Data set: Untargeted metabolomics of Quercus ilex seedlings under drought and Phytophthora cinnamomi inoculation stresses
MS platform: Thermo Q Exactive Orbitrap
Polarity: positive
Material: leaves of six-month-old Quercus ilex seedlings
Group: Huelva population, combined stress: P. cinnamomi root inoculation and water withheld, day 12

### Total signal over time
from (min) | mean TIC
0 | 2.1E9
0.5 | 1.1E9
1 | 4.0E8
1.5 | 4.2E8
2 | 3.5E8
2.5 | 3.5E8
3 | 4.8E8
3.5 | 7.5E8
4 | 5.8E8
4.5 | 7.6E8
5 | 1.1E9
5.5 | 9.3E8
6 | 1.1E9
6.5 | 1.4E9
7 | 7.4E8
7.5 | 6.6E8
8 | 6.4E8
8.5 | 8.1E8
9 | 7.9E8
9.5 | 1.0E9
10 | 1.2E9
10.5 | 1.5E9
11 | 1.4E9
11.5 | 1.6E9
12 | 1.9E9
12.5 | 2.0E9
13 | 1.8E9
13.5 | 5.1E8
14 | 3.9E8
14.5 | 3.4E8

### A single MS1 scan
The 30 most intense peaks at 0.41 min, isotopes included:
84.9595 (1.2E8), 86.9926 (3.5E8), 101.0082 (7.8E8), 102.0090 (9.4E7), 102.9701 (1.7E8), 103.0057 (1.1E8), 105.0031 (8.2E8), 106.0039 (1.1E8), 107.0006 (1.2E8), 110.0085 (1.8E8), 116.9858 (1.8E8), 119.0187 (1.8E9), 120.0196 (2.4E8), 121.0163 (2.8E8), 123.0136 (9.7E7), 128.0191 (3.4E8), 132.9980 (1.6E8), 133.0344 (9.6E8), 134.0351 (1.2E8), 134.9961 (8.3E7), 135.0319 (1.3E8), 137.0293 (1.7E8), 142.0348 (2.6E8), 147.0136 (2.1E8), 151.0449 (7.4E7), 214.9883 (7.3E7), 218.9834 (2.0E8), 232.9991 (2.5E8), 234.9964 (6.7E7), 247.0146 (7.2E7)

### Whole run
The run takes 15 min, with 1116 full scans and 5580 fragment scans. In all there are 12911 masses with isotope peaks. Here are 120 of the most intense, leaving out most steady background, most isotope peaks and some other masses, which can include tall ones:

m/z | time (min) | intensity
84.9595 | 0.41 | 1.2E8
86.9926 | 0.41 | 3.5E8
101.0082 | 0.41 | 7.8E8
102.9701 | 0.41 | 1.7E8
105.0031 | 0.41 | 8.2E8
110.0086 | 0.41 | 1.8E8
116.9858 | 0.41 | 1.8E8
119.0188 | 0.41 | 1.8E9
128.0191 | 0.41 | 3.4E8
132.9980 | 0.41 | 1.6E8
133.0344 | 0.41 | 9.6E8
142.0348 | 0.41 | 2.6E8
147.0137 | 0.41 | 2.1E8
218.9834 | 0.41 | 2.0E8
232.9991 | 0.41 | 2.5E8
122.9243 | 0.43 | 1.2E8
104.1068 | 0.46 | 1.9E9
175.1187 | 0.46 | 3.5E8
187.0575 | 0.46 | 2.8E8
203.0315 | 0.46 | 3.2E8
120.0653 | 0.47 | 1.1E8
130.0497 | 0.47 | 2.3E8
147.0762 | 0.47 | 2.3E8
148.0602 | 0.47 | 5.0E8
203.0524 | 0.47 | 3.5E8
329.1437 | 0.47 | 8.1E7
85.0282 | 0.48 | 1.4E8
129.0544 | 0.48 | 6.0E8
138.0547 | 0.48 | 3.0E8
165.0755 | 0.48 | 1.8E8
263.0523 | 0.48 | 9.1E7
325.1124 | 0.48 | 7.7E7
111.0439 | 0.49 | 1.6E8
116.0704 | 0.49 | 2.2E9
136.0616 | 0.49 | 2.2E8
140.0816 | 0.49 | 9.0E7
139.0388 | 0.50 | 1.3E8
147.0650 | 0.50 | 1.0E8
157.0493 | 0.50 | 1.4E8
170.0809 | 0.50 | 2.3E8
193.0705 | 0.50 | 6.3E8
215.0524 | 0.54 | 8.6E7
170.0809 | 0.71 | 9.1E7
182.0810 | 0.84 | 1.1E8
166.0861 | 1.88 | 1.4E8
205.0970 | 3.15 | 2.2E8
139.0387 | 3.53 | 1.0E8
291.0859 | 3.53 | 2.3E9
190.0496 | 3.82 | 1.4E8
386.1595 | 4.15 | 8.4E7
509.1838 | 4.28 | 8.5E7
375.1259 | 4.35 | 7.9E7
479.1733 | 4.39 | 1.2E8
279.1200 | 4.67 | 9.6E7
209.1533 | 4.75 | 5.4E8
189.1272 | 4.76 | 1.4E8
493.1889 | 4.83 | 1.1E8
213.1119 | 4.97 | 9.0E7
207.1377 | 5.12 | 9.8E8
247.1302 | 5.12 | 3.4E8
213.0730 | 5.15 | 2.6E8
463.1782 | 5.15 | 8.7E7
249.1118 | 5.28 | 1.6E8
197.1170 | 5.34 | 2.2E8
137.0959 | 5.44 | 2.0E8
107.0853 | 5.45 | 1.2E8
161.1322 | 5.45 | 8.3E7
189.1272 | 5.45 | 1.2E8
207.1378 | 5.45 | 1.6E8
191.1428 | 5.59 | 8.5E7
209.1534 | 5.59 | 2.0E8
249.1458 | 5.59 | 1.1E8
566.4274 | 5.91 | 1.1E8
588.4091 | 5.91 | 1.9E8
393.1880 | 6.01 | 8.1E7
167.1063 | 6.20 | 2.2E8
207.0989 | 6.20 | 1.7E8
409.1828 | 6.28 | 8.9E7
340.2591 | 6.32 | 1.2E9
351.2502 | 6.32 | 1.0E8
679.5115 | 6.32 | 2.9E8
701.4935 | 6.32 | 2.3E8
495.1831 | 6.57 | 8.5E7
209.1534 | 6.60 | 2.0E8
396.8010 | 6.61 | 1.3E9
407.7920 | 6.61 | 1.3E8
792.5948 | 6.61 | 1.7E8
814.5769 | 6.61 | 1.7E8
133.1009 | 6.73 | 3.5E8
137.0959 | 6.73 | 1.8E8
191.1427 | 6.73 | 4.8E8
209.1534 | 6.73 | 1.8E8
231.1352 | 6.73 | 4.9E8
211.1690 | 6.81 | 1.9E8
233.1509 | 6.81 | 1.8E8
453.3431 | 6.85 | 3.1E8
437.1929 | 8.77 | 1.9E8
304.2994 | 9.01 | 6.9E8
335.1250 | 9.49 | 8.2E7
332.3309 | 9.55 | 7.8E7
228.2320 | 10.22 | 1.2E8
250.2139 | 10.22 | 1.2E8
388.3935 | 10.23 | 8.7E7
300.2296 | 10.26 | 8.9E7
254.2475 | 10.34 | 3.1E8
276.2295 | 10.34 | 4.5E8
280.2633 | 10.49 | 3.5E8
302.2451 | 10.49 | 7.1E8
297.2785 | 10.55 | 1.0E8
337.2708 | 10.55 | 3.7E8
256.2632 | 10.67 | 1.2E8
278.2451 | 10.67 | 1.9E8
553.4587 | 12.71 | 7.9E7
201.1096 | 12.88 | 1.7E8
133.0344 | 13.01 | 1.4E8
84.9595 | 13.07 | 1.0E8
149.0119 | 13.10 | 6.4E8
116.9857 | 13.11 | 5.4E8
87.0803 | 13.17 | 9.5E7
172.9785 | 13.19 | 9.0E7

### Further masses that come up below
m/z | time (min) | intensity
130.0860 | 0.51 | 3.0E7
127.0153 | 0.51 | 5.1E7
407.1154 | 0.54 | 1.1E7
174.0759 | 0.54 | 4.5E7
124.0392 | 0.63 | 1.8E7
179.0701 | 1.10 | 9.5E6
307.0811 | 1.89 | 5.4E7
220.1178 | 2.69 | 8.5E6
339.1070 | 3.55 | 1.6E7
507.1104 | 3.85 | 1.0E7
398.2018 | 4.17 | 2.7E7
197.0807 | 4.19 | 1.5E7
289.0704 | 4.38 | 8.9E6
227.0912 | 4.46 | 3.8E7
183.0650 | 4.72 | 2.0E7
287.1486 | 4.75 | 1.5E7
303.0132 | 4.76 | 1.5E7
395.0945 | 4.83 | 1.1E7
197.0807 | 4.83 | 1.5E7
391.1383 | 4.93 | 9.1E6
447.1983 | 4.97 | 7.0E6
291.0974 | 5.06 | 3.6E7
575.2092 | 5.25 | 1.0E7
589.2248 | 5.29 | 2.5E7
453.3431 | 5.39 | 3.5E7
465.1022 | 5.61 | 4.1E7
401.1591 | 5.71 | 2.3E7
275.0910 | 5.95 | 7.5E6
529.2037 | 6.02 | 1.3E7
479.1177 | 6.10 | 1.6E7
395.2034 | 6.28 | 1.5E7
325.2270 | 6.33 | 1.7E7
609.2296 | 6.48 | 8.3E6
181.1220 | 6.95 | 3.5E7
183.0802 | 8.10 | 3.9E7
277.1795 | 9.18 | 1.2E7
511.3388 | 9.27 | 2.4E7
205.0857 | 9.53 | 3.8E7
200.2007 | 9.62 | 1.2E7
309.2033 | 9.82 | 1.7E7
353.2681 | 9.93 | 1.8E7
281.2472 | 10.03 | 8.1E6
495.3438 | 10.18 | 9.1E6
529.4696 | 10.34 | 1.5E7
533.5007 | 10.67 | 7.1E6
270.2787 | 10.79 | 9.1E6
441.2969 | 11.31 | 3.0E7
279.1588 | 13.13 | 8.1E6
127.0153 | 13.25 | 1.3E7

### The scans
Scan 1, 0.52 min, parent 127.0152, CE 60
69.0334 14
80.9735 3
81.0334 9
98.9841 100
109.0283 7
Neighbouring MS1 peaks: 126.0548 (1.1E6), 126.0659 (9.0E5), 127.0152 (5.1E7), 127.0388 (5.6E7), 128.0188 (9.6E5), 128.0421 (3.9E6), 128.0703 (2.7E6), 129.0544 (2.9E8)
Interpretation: [M+H]+ of C2H7O4P, probably Ethyl dihydrogen phosphate, CCOP(=O)(O)O. Class: Organic phosphoric acids and derivatives. The spectrum may be mixed.
Structure candidates for C2H7O4P [M+H]+, most likely first: Ethyl dihydrogen phosphate, CCOP(=O)(O)O: 71%; CCOO[PH](=O)O (in silico): 3%; other: 26%
Fragment ions: 98.9841: H4O4P+ (C2H4 lost)

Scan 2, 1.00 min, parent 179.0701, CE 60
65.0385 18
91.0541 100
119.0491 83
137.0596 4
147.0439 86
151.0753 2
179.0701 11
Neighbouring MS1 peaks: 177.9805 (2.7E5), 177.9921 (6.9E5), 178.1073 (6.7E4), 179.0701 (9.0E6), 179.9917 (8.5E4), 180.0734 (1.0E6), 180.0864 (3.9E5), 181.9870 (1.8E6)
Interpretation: Tentatively Methyl 4-hydroxycinnamate, COC(=O)C=Cc1ccc(O)cc1 (C10H10O3, [M+H]+).
Structure candidates for C10H10O3 [M+H]+, most likely first: Methyl 4-hydroxycinnamate, COC(=O)C=Cc1ccc(O)cc1: 52%; other: 48%
Fragment ions: 179.0701: C10H11O3+ precursor; 147.0439: C9H7O2+ (CH4O lost); 137.0596: C8H9O2+ (C2H2O lost); 119.0491: C8H7O+ (C2H4O2 lost); 91.0541: C7H7+ (C3H4O3 lost); 65.0385: C5H5+

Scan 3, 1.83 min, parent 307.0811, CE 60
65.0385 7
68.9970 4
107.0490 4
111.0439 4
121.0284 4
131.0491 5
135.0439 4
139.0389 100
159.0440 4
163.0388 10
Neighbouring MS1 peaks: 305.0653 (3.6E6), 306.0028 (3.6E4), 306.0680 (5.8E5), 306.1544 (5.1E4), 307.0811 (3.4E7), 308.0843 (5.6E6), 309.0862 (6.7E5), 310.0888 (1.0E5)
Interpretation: Formula C15H14O7, ion [M+H]+. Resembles Epigallocatechin (Oc1cc(O)c2c(c1)OC(c1cc(O)c(O)c(O)c1)C(O)C2) but not peak for peak; possibly an isomer. (Flavonoids).
Fragment ions: 163.0388: C9H7O3+; 159.0440: C10H7O2+; 139.0389: C7H7O3+; 135.0439: C8H7O2+; 111.0439: C6H7O2+

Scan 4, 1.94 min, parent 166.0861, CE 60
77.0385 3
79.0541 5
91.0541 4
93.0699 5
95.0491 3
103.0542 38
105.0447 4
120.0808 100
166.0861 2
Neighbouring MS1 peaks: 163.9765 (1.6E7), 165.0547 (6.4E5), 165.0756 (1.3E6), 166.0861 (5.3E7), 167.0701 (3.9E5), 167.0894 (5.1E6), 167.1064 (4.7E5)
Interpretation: Level 2: Phenylalanine | C9H11NO2 | [M+H]+ | NC(Cc1ccccc1)C(=O)O Regioisomers cannot be ruled out by MS2. Class: Carboxylic acids and derivatives.
Fragment ions: 166.0861: C9H12NO2+ precursor; 120.0808: C8H10N+ phenylalanine immonium; 103.0542: C8H7+ (CH5NO2 lost); 95.0491: C6H7O+ (C3H5NO lost); 93.0699: C7H9+ (C2H3NO2 lost); 91.0541: C7H7+ benzyl/tropylium; 79.0541: C6H7+ (C3H5NO2 lost)

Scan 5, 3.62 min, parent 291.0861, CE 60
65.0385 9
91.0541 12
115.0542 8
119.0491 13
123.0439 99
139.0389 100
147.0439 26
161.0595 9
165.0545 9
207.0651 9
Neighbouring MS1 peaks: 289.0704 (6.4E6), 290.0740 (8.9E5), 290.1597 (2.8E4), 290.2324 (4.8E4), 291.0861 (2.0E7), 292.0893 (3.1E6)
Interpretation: C15H14O6, seen as [M+H]+. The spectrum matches epicatechin, Oc1cc(O)c2c(c1)OC(c1ccc(O)c(O)c1)C(O)C2 (MSI level 2). Alternative with the same formula: 3`,4,4`,5,7-Pentahydroxyflavan (Oc1cc(O)c2c(c1)OC(c1ccc(O)c(O)c1)CC2O). (Phenylpropanoids and polyketides / Flavonoids).
Fragment ions: 165.0545: C9H9O3+; 161.0595: C10H9O2+; 147.0439: C9H7O2+; 139.0389: C7H7O3+; 123.0439: C7H7O2+; 119.0491: C8H7O+; 115.0542: C9H7+; 91.0541: C7H7+; 65.0385: C5H5+

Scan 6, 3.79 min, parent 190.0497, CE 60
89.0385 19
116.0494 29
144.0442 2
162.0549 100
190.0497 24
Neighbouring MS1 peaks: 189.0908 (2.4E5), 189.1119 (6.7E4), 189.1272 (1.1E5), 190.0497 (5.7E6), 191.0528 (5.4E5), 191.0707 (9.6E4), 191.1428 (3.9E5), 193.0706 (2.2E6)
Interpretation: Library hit: Kynurenic acid; C10H7NO3; [M+H]+; O=C(O)c1cc(=O)c2ccccc2[nH]1. (Organoheterocyclic compounds > Quinolines and derivatives).
Fragment ions: 190.0497: C10H8NO3+ precursor; 162.0549: C9H8NO2+ (CO lost); 144.0442: C9H6NO+ (CH2O2 lost); 116.0494: C8H6N+ (C2H2O3 lost); 89.0385: C7H5+

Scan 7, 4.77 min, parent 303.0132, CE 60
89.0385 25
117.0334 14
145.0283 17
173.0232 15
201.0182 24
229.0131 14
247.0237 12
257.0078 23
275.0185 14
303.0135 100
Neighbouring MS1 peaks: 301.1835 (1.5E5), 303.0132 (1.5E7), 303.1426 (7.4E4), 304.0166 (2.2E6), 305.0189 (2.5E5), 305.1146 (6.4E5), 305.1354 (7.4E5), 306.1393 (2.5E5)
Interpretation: C14H6O8, seen as [M+H]+. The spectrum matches Ellagic acid, O=c1oc2c(O)c(O)cc3c(=O)oc4c(O)c(O)cc1c4c23 (MSI level 2). (Phenylpropanoids and polyketides > Tannins).
Fragment ions: 303.0135: C14H7O8+ precursor; 275.0185: C13H7O7+ (CO lost); 247.0237: C12H7O6+ (C2O2 lost)

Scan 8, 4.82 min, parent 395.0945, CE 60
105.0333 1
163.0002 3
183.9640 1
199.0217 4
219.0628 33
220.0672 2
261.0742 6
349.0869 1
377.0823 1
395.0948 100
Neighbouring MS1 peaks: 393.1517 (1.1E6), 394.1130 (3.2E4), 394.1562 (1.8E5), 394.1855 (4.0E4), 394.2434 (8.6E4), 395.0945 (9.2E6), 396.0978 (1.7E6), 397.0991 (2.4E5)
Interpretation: Level 2: 6-(3-benzoyloxy-2-hydroxypropoxy)-3,4,5-trihydroxyoxane-2-carboxylic acid | C16H20O10 | [M+Na]+ | OC1C(O)C(OCC(O)COC(=O)c2ccccc2)OC(C(=O)O)C1O Regioisomers cannot be ruled out by MS2. Compound class: Organooxygen compounds.
Fragment ions: 395.0948: C16H20NaO10+ precursor; 219.0628: C10H12NaO4+; 199.0217: C6H8NaO6+; 163.0002: C6H4NaO4+; 105.0333: C7H5O+

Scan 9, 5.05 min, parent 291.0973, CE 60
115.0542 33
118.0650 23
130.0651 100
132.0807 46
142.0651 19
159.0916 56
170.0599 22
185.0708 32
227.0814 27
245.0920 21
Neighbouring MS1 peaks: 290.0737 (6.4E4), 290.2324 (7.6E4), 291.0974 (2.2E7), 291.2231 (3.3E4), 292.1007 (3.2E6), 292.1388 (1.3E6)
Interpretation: [M+H]+ of C14H14N2O5; probably Malonyltryptophan, O=C(O)CC(=O)NC(Cc1c[nH]c2ccccc12)C(=O)O or a near isomer. Class: Carboxylic acids and derivatives.
Structure candidates for C14H14N2O5 [M+H]+, most likely first: Malonyltryptophan, O=C(O)CC(=O)NC(Cc1c[nH]c2ccccc12)C(=O)O: 24%; other: 76%
Fragment ions: 245.0920: C13H13N2O3+ (CH2O2 lost); 227.0814: C13H11N2O2+ (CH2O2 + H2O lost); 185.0708: C11H9N2O+; 170.0599: C11H8NO+; 159.0916: C10H11N2+; 142.0651: C10H8N+; 132.0807: C9H10N+; 130.0651: C9H8N+; 118.0650: C8H8N+; 115.0542: C9H7+

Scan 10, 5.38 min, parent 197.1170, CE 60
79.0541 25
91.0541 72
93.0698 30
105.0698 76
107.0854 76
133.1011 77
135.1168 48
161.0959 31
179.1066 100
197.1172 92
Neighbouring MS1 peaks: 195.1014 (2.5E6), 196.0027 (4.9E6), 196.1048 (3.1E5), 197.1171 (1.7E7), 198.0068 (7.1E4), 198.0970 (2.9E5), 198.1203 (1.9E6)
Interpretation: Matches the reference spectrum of Loliolide. Formula C11H16O3, ion [M+H]+, structure CC1(C)CC(O)CC2(C)OC(=O)C=C12. (Organoheterocyclic compounds / Benzofurans).
Fragment ions: 197.1172: C11H17O3+ precursor; 179.1066: C11H15O2+ (H2O lost); 161.0959: C11H13O+ (2 H2O lost); 135.1168: C10H15+ (CH2O3 lost); 133.1011: C10H13+ (CH2O2 + H2O lost); 107.0854: C8H11+ (C3H6O3 lost); 105.0698: C8H9+ (C3H8O3 lost); 93.0698: C7H9+; 91.0541: C7H7+; 79.0541: C6H7+

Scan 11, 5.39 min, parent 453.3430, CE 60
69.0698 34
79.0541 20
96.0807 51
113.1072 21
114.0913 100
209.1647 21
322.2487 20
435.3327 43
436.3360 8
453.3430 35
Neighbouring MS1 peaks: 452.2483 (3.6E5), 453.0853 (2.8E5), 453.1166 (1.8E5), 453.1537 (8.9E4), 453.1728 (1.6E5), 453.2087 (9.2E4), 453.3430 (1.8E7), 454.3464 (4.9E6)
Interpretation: [M+H]+ of C24H44N4O4, probably O=C1CCCCCNC(=O)CCCCCNC(=O)CCCCCNC(=O)CCCCCN1. Class: Lactams.
Structure candidates for C24H44N4O4 [M+H]+, most likely first: O=C1CCCCCNC(=O)CCCCCNC(=O)CCCCCNC(=O)CCCCCN1: 77%; other: 23%
Fragment ions: 453.3430: C24H45N4O4+ precursor; 435.3327: C24H43N4O3+ (H2O lost); 322.2487: C18H32N3O2+; 209.1647: C12H21N2O+; 114.0913: C6H12NO+; 113.1072: C6H13N2+; 96.0807: C6H10N+; 79.0541: C6H7+; 69.0698: C5H9+

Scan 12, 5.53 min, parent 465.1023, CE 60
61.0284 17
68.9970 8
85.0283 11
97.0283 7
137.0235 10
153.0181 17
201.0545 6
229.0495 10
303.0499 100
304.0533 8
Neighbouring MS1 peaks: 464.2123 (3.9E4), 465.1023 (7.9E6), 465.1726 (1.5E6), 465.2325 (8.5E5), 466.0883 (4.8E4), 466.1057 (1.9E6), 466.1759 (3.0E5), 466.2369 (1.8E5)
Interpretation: Level 2: Hyperoside | C21H20O12 | [M+H]+ | O=c1c(OC2OC(CO)C(O)C(O)C2O)c(-c2ccc(O)c(O)c2)oc2cc(O)cc(O)c12 Stereochemistry is not determined. Class: Phenylpropanoids and polyketides / Flavonoids.
Fragment ions: 303.0499: C15H11O7+; 229.0495: C13H9O4+; 201.0545: C12H9O3+; 153.0181: C7H5O4+; 137.0235: C7H5O3+; 97.0283: C5H5O2+; 85.0283: C4H5O2+; 68.9970: C3HO2+; 61.0284: C2H5O2+

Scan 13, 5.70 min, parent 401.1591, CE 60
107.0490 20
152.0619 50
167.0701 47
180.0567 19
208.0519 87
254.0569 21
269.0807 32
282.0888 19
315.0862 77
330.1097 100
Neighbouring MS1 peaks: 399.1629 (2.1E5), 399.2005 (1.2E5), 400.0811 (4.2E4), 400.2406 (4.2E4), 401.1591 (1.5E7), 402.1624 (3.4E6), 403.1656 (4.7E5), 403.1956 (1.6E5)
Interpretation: [M+H-H2O]+ of C22H26O8; probably syringaresinol, COc1cc(C2OCC3C(c4cc(OC)c(O)c(OC)c4)OCC23)cc(OC)c1O or a near isomer.
Structure candidates, most likely first: syringaresinol, COc1cc(C2OCC3C(c4cc(OC)c(O)c(OC)c4)OCC23)cc(OC)c1O as [M+H-H2O]+: 29%; COc1cc(-c2oc(-c3cc(OC)c(O)c(OC)c3)c(C)c2C)cc(OC)c1O as [M+H]+: 4%; other: 67%
Fragment ions: 330.1097: C18H18O6+•; 315.0862: C17H15O6+ (C5H10O lost); 282.0888: C17H14O4+•; 269.0807: C16H13O4+; 254.0569: C15H10O4+•; 208.0519: C14H8O2+•; 180.0567: C13H8O+•; 167.0701: C9H11O3+; 152.0619: C12H8+•; 107.0490: C7H7O+

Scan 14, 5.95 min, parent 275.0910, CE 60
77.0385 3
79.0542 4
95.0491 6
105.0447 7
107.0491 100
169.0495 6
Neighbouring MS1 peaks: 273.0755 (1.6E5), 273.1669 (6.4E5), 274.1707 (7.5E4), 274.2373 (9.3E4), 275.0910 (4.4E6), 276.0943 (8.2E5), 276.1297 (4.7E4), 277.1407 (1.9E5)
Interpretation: Neutral formula C15H14O5 ([M+H]+); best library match phloretin, SMILES C(CC(=O)c1c(O)cc(O)cc1O)c1ccc(O)cc1. A positional isomer or stereoisomer could give the same spectrum. (Linear 1,3-diarylpropanoids).
Fragment ions: 169.0495: C8H9O4+; 107.0491: C7H7O+ hydroxybenzyl; 79.0542: C6H7+; 77.0385: C6H5+ phenyl

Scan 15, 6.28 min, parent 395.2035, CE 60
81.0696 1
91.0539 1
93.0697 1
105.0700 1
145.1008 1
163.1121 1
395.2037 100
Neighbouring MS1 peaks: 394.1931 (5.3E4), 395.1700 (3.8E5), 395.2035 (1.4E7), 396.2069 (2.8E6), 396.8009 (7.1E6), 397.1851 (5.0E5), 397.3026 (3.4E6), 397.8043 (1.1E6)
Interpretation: [M+Na]+ of C19H32O7; a weak lead is Megastigm-5-en-4-one 9-glucoside, CC1=C(CCC(C)OC2OC(CO)C(O)C(O)C2O)C(C)(C)CCC1=O or something close to it. Class: Fatty Acyls. This ion alone may not settle the call.
Fragment ions: 395.2037: C19H32NaO7+ precursor; 163.1121: C11H15O+; 145.1008: C11H13+; 105.0700: C8H9+; 93.0697: C7H9+; 91.0539: C7H7+; 81.0696: C6H9+

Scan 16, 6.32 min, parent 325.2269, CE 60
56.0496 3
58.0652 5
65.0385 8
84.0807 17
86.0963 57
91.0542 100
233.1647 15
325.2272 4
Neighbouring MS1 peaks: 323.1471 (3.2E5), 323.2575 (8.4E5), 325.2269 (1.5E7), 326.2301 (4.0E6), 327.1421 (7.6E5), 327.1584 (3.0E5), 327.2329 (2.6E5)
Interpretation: Putatively Denatonium (C21H29N2O, [M]+): CC[N+](CC)(CC(=O)Nc1c(C)cccc1C)Cc1ccccc1. Belongs to Organic acids and derivatives > Carboxylic acids and derivatives.
Fragment ions: 325.2272: C21H29N2O+ precursor; 233.1647: C14H21N2O+ (C7H8 lost); 91.0542: C7H7+ benzyl/tropylium; 86.0963: C5H12N+; 84.0807: C5H10N+; 65.0385: C5H5+; 58.0652: C3H8N+; 56.0496: C3H6N+

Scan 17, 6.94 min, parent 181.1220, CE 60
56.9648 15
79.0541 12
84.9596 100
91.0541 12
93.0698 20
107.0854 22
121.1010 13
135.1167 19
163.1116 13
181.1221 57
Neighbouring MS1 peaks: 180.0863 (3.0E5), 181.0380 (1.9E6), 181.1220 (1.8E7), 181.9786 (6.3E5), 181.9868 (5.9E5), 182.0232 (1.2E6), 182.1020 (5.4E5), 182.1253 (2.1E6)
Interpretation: Tentatively Dihydroactinidiolide, CC1(C)CCCC2(C)OC(=O)C=C12 (C11H16O2, [M+H]+).

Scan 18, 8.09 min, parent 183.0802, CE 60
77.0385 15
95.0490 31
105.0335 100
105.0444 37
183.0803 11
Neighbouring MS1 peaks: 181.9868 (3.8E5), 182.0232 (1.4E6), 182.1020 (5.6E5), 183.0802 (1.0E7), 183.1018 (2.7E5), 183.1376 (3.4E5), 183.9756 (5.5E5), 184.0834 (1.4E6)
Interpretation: [M+H]+ of C13H10O, probably Benzophenone, O=C(c1ccccc1)c1ccccc1. Class: Benzene and substituted derivatives.
Structure candidates for C13H10O [M+H]+, most likely first: Benzophenone, O=C(c1ccccc1)c1ccccc1: 72%; C=C1C=CC=C1C(=O)c1ccccc1 (in silico): 3%; other: 25%
Fragment ions: 183.0803: C13H11O+ precursor; 105.0335: C7H5O+ benzoyl; 95.0490: C6H7O+ (C7H4 lost); 77.0385: C6H5+ phenyl

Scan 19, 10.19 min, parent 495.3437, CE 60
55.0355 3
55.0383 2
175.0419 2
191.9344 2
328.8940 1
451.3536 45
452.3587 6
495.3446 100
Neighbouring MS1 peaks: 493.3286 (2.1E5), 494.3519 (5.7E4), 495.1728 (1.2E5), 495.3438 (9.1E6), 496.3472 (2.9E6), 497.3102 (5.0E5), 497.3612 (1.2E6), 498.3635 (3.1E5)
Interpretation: [M+Na]+ of C30H48O4; a weak lead is Hederagenin, CC1(C)CCC2(C(=O)O)CCC3(C)C(=CCC4C5(C)CCC(O)C(C)(CO)C5CCC43C)C2C1 or something close to it.
Structure candidates for C30H48O4 [M+Na]+, most likely first: Hederagenin, CC1(C)CCC2(C(=O)O)CCC3(C)C(=CCC4C5(C)CCC(O)C(C)(CO)C5CCC43C)C2C1: 23%; Echinocystic acid, CC1(C)CCC2(C(=O)O)C(O)CC3(C)C(=CCC4C5(C)CCC(O)C(C)(C)C5CCC43C)C2C1: 5%; Pomolic acid, CC1CCC2(C(=O)O)CCC3(C)C(=CCC4C5(C)CCC(O)C(C)(C)C5CCC43C)C2C1(C)O: 5%; CC1(C)CCC2(C)CCC3(C(=O)O)C(=CCC4C5(C)CCC(O)C(C)(C)C5C(O)CC43C)C2C1: 4%; other: 63%
Fragment ions: 495.3446: C30H48NaO4+ precursor; 451.3536: C29H48NaO2+ (CO2 lost)

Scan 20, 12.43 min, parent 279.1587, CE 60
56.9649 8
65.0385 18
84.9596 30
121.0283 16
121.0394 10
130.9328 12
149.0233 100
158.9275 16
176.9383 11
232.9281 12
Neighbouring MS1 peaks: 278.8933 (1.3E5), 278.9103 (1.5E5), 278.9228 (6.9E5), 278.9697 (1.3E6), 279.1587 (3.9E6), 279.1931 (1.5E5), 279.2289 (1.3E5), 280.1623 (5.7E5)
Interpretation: [M+H]+ of C16H22O4; a weak lead is Dibutyl phthalate, CCCCOC(=O)c1ccccc1C(=O)OCCCC or something close to it. Class: Benzene and substituted derivatives.
Fragment ions: 149.0233: C8H5O3+; 121.0283: C7H5O2+; 65.0385: C5H5+

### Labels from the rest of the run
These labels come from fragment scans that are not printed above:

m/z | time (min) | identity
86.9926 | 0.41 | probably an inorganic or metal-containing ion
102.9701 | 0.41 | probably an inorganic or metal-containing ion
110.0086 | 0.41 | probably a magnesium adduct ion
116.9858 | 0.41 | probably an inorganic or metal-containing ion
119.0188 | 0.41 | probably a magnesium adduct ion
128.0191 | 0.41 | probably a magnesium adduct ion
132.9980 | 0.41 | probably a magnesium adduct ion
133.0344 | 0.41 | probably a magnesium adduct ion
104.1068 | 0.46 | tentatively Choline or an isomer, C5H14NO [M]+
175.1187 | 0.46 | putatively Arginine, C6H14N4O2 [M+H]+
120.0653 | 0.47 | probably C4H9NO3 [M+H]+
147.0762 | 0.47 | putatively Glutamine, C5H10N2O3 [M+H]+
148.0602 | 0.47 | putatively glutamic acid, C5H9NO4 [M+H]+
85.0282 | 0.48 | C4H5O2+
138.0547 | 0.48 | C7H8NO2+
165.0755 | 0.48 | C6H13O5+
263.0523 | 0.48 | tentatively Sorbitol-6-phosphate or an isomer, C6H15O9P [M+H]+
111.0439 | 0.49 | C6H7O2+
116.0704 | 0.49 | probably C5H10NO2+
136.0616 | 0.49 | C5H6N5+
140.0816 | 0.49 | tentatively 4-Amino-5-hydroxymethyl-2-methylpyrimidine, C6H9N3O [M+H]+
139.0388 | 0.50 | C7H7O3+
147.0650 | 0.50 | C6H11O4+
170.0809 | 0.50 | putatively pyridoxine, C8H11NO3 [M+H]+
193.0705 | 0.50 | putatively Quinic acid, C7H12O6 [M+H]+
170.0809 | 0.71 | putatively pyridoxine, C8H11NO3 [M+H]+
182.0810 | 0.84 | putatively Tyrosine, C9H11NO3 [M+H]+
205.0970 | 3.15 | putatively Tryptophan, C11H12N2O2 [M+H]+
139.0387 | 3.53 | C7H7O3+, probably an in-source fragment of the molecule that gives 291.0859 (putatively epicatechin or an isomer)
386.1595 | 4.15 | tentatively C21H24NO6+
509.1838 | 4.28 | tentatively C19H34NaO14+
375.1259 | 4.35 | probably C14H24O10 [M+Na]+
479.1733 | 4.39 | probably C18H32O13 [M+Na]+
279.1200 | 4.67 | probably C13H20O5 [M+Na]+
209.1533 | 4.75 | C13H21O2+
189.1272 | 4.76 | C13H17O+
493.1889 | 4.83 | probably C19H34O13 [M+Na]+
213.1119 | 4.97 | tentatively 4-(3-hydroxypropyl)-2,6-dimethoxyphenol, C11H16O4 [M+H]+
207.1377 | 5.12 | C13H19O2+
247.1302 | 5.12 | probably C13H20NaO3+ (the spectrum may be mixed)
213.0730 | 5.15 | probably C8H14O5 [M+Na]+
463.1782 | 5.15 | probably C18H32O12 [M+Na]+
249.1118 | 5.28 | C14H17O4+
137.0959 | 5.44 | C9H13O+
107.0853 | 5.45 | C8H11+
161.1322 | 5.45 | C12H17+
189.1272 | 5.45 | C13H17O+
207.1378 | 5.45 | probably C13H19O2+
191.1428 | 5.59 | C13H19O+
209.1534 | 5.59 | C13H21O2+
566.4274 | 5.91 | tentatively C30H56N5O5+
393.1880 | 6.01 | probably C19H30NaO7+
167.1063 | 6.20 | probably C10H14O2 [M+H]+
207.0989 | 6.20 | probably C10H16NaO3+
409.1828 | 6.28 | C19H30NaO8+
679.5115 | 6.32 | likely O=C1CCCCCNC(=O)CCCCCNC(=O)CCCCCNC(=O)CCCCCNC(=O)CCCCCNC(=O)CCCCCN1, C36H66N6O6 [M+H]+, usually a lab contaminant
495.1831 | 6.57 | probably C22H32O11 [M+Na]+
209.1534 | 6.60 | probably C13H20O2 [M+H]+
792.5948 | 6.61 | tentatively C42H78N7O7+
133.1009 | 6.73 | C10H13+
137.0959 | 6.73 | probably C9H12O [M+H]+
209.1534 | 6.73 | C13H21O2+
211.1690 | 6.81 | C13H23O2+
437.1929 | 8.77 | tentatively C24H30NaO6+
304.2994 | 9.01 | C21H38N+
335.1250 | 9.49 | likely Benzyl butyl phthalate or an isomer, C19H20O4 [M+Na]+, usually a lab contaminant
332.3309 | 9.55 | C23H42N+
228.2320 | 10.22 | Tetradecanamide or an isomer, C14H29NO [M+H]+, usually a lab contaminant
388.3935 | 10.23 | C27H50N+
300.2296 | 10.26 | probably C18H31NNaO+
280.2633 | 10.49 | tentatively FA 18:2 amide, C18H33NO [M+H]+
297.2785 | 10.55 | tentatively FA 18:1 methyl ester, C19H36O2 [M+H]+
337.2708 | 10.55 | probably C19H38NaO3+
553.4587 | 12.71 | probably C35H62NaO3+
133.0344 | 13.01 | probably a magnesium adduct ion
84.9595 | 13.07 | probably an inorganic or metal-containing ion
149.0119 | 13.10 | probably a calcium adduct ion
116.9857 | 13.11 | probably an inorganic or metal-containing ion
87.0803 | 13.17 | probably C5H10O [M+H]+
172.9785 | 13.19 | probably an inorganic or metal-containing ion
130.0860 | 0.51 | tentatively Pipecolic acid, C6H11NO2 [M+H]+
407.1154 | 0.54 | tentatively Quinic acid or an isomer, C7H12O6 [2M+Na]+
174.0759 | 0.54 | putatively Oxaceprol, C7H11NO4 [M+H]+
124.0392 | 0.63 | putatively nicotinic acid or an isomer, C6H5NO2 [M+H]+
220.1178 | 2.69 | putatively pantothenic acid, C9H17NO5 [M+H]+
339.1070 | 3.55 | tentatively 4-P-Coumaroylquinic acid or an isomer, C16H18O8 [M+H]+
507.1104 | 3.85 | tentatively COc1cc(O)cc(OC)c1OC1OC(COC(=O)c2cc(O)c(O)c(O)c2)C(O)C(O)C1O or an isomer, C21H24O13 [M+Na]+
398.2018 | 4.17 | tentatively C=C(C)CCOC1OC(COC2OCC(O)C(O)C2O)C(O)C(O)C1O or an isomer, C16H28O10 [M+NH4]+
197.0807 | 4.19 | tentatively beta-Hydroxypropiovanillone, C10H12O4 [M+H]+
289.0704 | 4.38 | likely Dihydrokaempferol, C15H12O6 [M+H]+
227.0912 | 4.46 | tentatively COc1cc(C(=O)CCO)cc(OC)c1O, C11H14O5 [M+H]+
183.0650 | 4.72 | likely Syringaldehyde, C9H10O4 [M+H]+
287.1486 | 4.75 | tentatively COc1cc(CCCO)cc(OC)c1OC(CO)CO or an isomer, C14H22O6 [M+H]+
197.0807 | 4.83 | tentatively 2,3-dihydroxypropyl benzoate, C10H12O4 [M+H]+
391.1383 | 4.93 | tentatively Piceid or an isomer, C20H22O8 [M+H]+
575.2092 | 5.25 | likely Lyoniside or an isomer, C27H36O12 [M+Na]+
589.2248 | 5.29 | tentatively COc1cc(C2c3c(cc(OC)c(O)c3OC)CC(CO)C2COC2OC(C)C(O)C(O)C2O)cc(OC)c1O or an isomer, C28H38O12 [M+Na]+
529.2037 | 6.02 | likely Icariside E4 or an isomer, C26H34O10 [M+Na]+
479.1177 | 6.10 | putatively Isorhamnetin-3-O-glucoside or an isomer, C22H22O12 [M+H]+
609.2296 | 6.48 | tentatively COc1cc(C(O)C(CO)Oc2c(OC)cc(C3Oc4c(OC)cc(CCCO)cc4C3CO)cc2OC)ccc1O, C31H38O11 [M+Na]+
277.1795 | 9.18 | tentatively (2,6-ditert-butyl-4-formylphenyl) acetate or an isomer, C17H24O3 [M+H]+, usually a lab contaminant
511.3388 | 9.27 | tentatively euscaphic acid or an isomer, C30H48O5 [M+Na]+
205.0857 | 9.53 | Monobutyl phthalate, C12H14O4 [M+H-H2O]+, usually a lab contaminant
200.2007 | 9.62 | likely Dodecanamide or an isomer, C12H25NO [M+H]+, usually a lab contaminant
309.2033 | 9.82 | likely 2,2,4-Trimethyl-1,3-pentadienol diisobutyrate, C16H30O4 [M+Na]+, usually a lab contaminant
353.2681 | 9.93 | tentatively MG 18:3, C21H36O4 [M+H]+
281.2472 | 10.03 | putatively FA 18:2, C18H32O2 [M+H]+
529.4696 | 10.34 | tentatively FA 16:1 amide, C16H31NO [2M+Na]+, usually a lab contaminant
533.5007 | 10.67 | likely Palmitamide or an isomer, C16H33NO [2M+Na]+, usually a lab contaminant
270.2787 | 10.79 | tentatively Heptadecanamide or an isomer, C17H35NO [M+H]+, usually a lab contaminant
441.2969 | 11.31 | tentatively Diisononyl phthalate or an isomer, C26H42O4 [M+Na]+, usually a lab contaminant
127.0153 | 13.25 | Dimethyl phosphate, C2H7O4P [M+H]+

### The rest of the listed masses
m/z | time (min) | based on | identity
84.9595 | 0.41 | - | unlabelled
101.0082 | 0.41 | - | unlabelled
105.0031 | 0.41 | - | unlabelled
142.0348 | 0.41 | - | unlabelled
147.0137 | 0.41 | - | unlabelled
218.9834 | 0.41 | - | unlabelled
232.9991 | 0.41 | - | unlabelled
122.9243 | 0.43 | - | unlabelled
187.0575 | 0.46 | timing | probably [M+Na]+ of the molecule that gives 165.0755 (C6H12O5)
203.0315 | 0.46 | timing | probably [M+K]+ of the molecule that gives 165.0755 (C6H12O5)
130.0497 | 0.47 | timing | probably [M+H-H2O]+ of the molecule that gives 148.0602 (putatively glutamic acid)
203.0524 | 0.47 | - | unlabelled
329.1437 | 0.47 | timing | probably [2M+H]+ of the molecule that gives 165.0755 (C6H12O5)
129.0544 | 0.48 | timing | probably [M+H-2H2O]+ of the molecule that gives 165.0755 (C6H12O5)
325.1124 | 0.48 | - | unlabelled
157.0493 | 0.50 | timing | probably [M+H-2H2O]+ of the molecule that gives 193.0705 (putatively Quinic acid)
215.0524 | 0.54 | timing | probably [M+Na]+ of the molecule that gives 407.1154 (tentatively Quinic acid or an isomer)
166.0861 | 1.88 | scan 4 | putatively Phenylalanine, C9H11NO2 [M+H]+
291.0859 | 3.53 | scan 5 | putatively epicatechin or an isomer, C15H14O6 [M+H]+
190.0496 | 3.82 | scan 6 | putatively Kynurenic acid, C10H7NO3 [M+H]+
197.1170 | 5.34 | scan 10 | putatively Loliolide, C11H16O3 [M+H]+
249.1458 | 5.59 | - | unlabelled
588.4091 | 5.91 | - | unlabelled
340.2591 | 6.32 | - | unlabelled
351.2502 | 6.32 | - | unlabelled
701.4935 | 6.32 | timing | probably [M+Na]+ of the molecule that gives 679.5115 (C36H66N6O6), usually a lab contaminant
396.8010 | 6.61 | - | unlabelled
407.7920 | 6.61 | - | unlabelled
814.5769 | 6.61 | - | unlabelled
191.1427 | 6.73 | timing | probably [M+H-H2O]+ of the molecule that gives 209.1534 (C13H20O2)
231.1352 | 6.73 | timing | probably [M+Na]+ of the molecule that gives 209.1534 (C13H20O2)
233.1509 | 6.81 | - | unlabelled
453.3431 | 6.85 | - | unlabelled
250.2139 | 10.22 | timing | probably [M+Na]+ of the molecule that gives 228.2320 (Tetradecanamide or an isomer), usually a lab contaminant
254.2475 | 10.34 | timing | probably [M+H]+ of the molecule that gives 529.4696 (tentatively FA 16:1 amide), usually a lab contaminant
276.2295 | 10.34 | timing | probably [M+Na]+ of the molecule that gives 529.4696 (tentatively FA 16:1 amide), usually a lab contaminant
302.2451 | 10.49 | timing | probably [M+Na]+ of the molecule that gives 280.2633 (tentatively FA 18:2 amide)
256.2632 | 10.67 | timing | probably [M+H]+ of the molecule that gives 533.5007 (likely Palmitamide or an isomer), usually a lab contaminant
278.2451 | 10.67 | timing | probably [M+Na]+ of the molecule that gives 533.5007 (likely Palmitamide or an isomer), usually a lab contaminant
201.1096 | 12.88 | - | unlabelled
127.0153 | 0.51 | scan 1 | likely Ethyl dihydrogen phosphate, C2H7O4P [M+H]+ (the spectrum may be mixed)
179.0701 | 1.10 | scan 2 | tentatively Methyl 4-hydroxycinnamate, C10H10O3 [M+H]+
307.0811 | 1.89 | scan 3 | tentatively Epigallocatechin or an isomer, C15H14O7 [M+H]+
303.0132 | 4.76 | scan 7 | putatively Ellagic acid, C14H6O8 [M+H]+
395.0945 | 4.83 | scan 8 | putatively 6-(3-benzoyloxy-2-hydroxypropoxy)-3,4,5-trihydroxyoxane-2-carboxylic acid or an isomer, C16H20O10 [M+Na]+
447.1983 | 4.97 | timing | probably [2M+Na]+ of the molecule that gives 213.1119 (tentatively 4-(3-hydroxypropyl)-2,6-dimethoxyphenol)
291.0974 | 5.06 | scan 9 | likely Malonyltryptophan or an isomer, C14H14N2O5 [M+H]+
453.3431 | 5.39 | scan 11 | likely O=C1CCCCCNC(=O)CCCCCNC(=O)CCCCCNC(=O)CCCCCN1, C24H44N4O4 [M+H]+, usually a lab contaminant
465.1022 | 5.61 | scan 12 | putatively Hyperoside or an isomer, C21H20O12 [M+H]+
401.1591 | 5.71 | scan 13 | likely syringaresinol or an isomer, C22H26O8 [M+H-H2O]+
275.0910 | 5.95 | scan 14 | putatively phloretin, C15H14O5 [M+H]+
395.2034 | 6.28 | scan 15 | tentatively Megastigm-5-en-4-one 9-glucoside or an isomer, C19H32O7 [M+Na]+
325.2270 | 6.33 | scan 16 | putatively Denatonium, C21H29N2O [M]+, usually a lab contaminant
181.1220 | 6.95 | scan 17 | tentatively Dihydroactinidiolide, C11H16O2 [M+H]+
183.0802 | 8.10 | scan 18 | likely Benzophenone, C13H10O [M+H]+, usually a lab contaminant
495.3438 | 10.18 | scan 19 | tentatively Hederagenin or an isomer, C30H48O4 [M+Na]+
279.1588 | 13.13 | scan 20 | tentatively Dibutyl phthalate or an isomer, C16H22O4 [M+H]+, usually a lab contaminant

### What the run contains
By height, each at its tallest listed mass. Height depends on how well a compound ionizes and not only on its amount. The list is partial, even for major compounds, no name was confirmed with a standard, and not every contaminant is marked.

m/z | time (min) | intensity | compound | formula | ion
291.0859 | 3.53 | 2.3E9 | putatively epicatechin or an isomer | C15H14O6 | [M+H]+
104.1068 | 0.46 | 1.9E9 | tentatively Choline or an isomer | C5H14NO | [M]+
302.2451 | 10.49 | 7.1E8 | tentatively FA 18:2 amide | C18H33NO | probably [M+Na]+
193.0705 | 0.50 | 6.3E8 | putatively Quinic acid | C7H12O6 | [M+H]+
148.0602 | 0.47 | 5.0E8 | putatively glutamic acid | C5H9NO4 | [M+H]+
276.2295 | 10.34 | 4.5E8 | tentatively FA 16:1 amide, usually a lab contaminant | C16H31NO | probably [M+Na]+
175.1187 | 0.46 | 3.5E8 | putatively Arginine | C6H14N4O2 | [M+H]+
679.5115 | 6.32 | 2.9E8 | likely O=C1CCCCCNC(=O)CCCCCNC(=O)CCCCCNC(=O)CCCCCNC(=O)CCCCCNC(=O)CCCCCN1, usually a lab contaminant | C36H66N6O6 | [M+H]+
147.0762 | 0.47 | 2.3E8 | putatively Glutamine | C5H10N2O3 | [M+H]+
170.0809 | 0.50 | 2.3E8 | putatively pyridoxine | C8H11NO3 | [M+H]+
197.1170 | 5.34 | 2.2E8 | putatively Loliolide | C11H16O3 | [M+H]+
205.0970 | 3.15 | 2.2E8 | putatively Tryptophan | C11H12N2O2 | [M+H]+
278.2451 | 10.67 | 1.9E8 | likely Palmitamide or an isomer, usually a lab contaminant | C16H33NO | probably [M+Na]+
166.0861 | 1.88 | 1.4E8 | putatively Phenylalanine | C9H11NO2 | [M+H]+
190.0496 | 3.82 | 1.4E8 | putatively Kynurenic acid | C10H7NO3 | [M+H]+
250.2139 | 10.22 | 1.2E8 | Tetradecanamide or an isomer, usually a lab contaminant | C14H29NO | probably [M+Na]+
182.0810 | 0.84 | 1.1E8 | putatively Tyrosine | C9H11NO3 | [M+H]+
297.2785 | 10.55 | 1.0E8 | tentatively FA 18:1 methyl ester | C19H36O2 | [M+H]+
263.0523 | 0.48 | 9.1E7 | tentatively Sorbitol-6-phosphate or an isomer | C6H15O9P | [M+H]+
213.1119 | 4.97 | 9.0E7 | tentatively 4-(3-hydroxypropyl)-2,6-dimethoxyphenol | C11H16O4 | [M+H]+
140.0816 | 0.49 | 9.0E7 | tentatively 4-Amino-5-hydroxymethyl-2-methylpyrimidine | C6H9N3O | [M+H]+
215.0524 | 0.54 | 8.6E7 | tentatively Quinic acid or an isomer | C7H12O6 | probably [M+Na]+
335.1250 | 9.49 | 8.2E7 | likely Benzyl butyl phthalate or an isomer, usually a lab contaminant | C19H20O4 | [M+Na]+
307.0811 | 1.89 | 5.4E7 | tentatively Epigallocatechin or an isomer | C15H14O7 | [M+H]+
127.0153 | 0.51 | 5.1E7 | likely Ethyl dihydrogen phosphate (the spectrum may be mixed) | C2H7O4P | [M+H]+
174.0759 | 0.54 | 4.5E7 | putatively Oxaceprol | C7H11NO4 | [M+H]+
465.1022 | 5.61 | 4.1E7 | putatively Hyperoside or an isomer | C21H20O12 | [M+H]+
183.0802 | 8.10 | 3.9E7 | likely Benzophenone, usually a lab contaminant | C13H10O | [M+H]+
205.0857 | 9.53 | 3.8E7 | Monobutyl phthalate, usually a lab contaminant | C12H14O4 | [M+H-H2O]+
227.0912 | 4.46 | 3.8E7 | tentatively COc1cc(C(=O)CCO)cc(OC)c1O | C11H14O5 | [M+H]+
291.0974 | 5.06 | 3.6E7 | likely Malonyltryptophan or an isomer | C14H14N2O5 | [M+H]+
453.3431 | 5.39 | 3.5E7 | likely O=C1CCCCCNC(=O)CCCCCNC(=O)CCCCCNC(=O)CCCCCN1, usually a lab contaminant | C24H44N4O4 | [M+H]+
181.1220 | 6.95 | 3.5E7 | tentatively Dihydroactinidiolide | C11H16O2 | [M+H]+
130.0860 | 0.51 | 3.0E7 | tentatively Pipecolic acid | C6H11NO2 | [M+H]+
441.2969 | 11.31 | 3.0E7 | tentatively Diisononyl phthalate or an isomer, usually a lab contaminant | C26H42O4 | [M+Na]+
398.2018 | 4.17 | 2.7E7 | tentatively C=C(C)CCOC1OC(COC2OCC(O)C(O)C2O)C(O)C(O)C1O or an isomer | C16H28O10 | [M+NH4]+
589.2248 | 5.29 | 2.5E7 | tentatively COc1cc(C2c3c(cc(OC)c(O)c3OC)CC(CO)C2COC2OC(C)C(O)C(O)C2O)cc(OC)c1O or an isomer | C28H38O12 | [M+Na]+
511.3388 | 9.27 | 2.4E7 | tentatively euscaphic acid or an isomer | C30H48O5 | [M+Na]+
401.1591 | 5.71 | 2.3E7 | likely syringaresinol or an isomer | C22H26O8 | [M+H-H2O]+
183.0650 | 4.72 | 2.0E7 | likely Syringaldehyde | C9H10O4 | [M+H]+
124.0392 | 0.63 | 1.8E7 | putatively nicotinic acid or an isomer | C6H5NO2 | [M+H]+
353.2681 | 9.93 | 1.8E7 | tentatively MG 18:3 | C21H36O4 | [M+H]+
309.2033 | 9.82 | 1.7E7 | likely 2,2,4-Trimethyl-1,3-pentadienol diisobutyrate, usually a lab contaminant | C16H30O4 | [M+Na]+
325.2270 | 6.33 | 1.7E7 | putatively Denatonium, usually a lab contaminant | C21H29N2O | [M]+
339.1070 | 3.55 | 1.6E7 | tentatively 4-P-Coumaroylquinic acid or an isomer | C16H18O8 | [M+H]+
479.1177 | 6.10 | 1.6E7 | putatively Isorhamnetin-3-O-glucoside or an isomer | C22H22O12 | [M+H]+
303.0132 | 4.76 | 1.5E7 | putatively Ellagic acid | C14H6O8 | [M+H]+
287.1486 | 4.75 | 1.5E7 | tentatively COc1cc(CCCO)cc(OC)c1OC(CO)CO or an isomer | C14H22O6 | [M+H]+
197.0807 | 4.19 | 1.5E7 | tentatively beta-Hydroxypropiovanillone | C10H12O4 | [M+H]+
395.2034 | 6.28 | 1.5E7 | tentatively Megastigm-5-en-4-one 9-glucoside or an isomer | C19H32O7 | [M+Na]+
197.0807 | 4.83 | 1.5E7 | tentatively 2,3-dihydroxypropyl benzoate | C10H12O4 | [M+H]+
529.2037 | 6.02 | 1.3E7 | likely Icariside E4 or an isomer | C26H34O10 | [M+Na]+
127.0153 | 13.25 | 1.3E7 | Dimethyl phosphate | C2H7O4P | [M+H]+
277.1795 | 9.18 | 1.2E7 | tentatively (2,6-ditert-butyl-4-formylphenyl) acetate or an isomer, usually a lab contaminant | C17H24O3 | [M+H]+
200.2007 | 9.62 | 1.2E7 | likely Dodecanamide or an isomer, usually a lab contaminant | C12H25NO | [M+H]+
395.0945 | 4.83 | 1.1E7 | putatively 6-(3-benzoyloxy-2-hydroxypropoxy)-3,4,5-trihydroxyoxane-2-carboxylic acid or an isomer | C16H20O10 | [M+Na]+
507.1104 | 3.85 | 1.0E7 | tentatively COc1cc(O)cc(OC)c1OC1OC(COC(=O)c2cc(O)c(O)c(O)c2)C(O)C(O)C1O or an isomer | C21H24O13 | [M+Na]+
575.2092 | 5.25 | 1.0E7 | likely Lyoniside or an isomer | C27H36O12 | [M+Na]+
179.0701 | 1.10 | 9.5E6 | tentatively Methyl 4-hydroxycinnamate | C10H10O3 | [M+H]+
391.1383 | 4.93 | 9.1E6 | tentatively Piceid or an isomer | C20H22O8 | [M+H]+
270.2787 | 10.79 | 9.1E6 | tentatively Heptadecanamide or an isomer, usually a lab contaminant | C17H35NO | [M+H]+
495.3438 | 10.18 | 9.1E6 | tentatively Hederagenin or an isomer | C30H48O4 | [M+Na]+
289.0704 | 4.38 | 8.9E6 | likely Dihydrokaempferol | C15H12O6 | [M+H]+
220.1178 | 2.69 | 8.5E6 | putatively pantothenic acid | C9H17NO5 | [M+H]+
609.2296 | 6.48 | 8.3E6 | tentatively COc1cc(C(O)C(CO)Oc2c(OC)cc(C3Oc4c(OC)cc(CCCO)cc4C3CO)cc2OC)ccc1O | C31H38O11 | [M+Na]+
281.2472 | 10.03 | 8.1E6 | putatively FA 18:2 | C18H32O2 | [M+H]+
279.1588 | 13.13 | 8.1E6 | tentatively Dibutyl phthalate or an isomer, usually a lab contaminant | C16H22O4 | [M+H]+
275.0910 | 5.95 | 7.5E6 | putatively phloretin | C15H14O5 | [M+H]+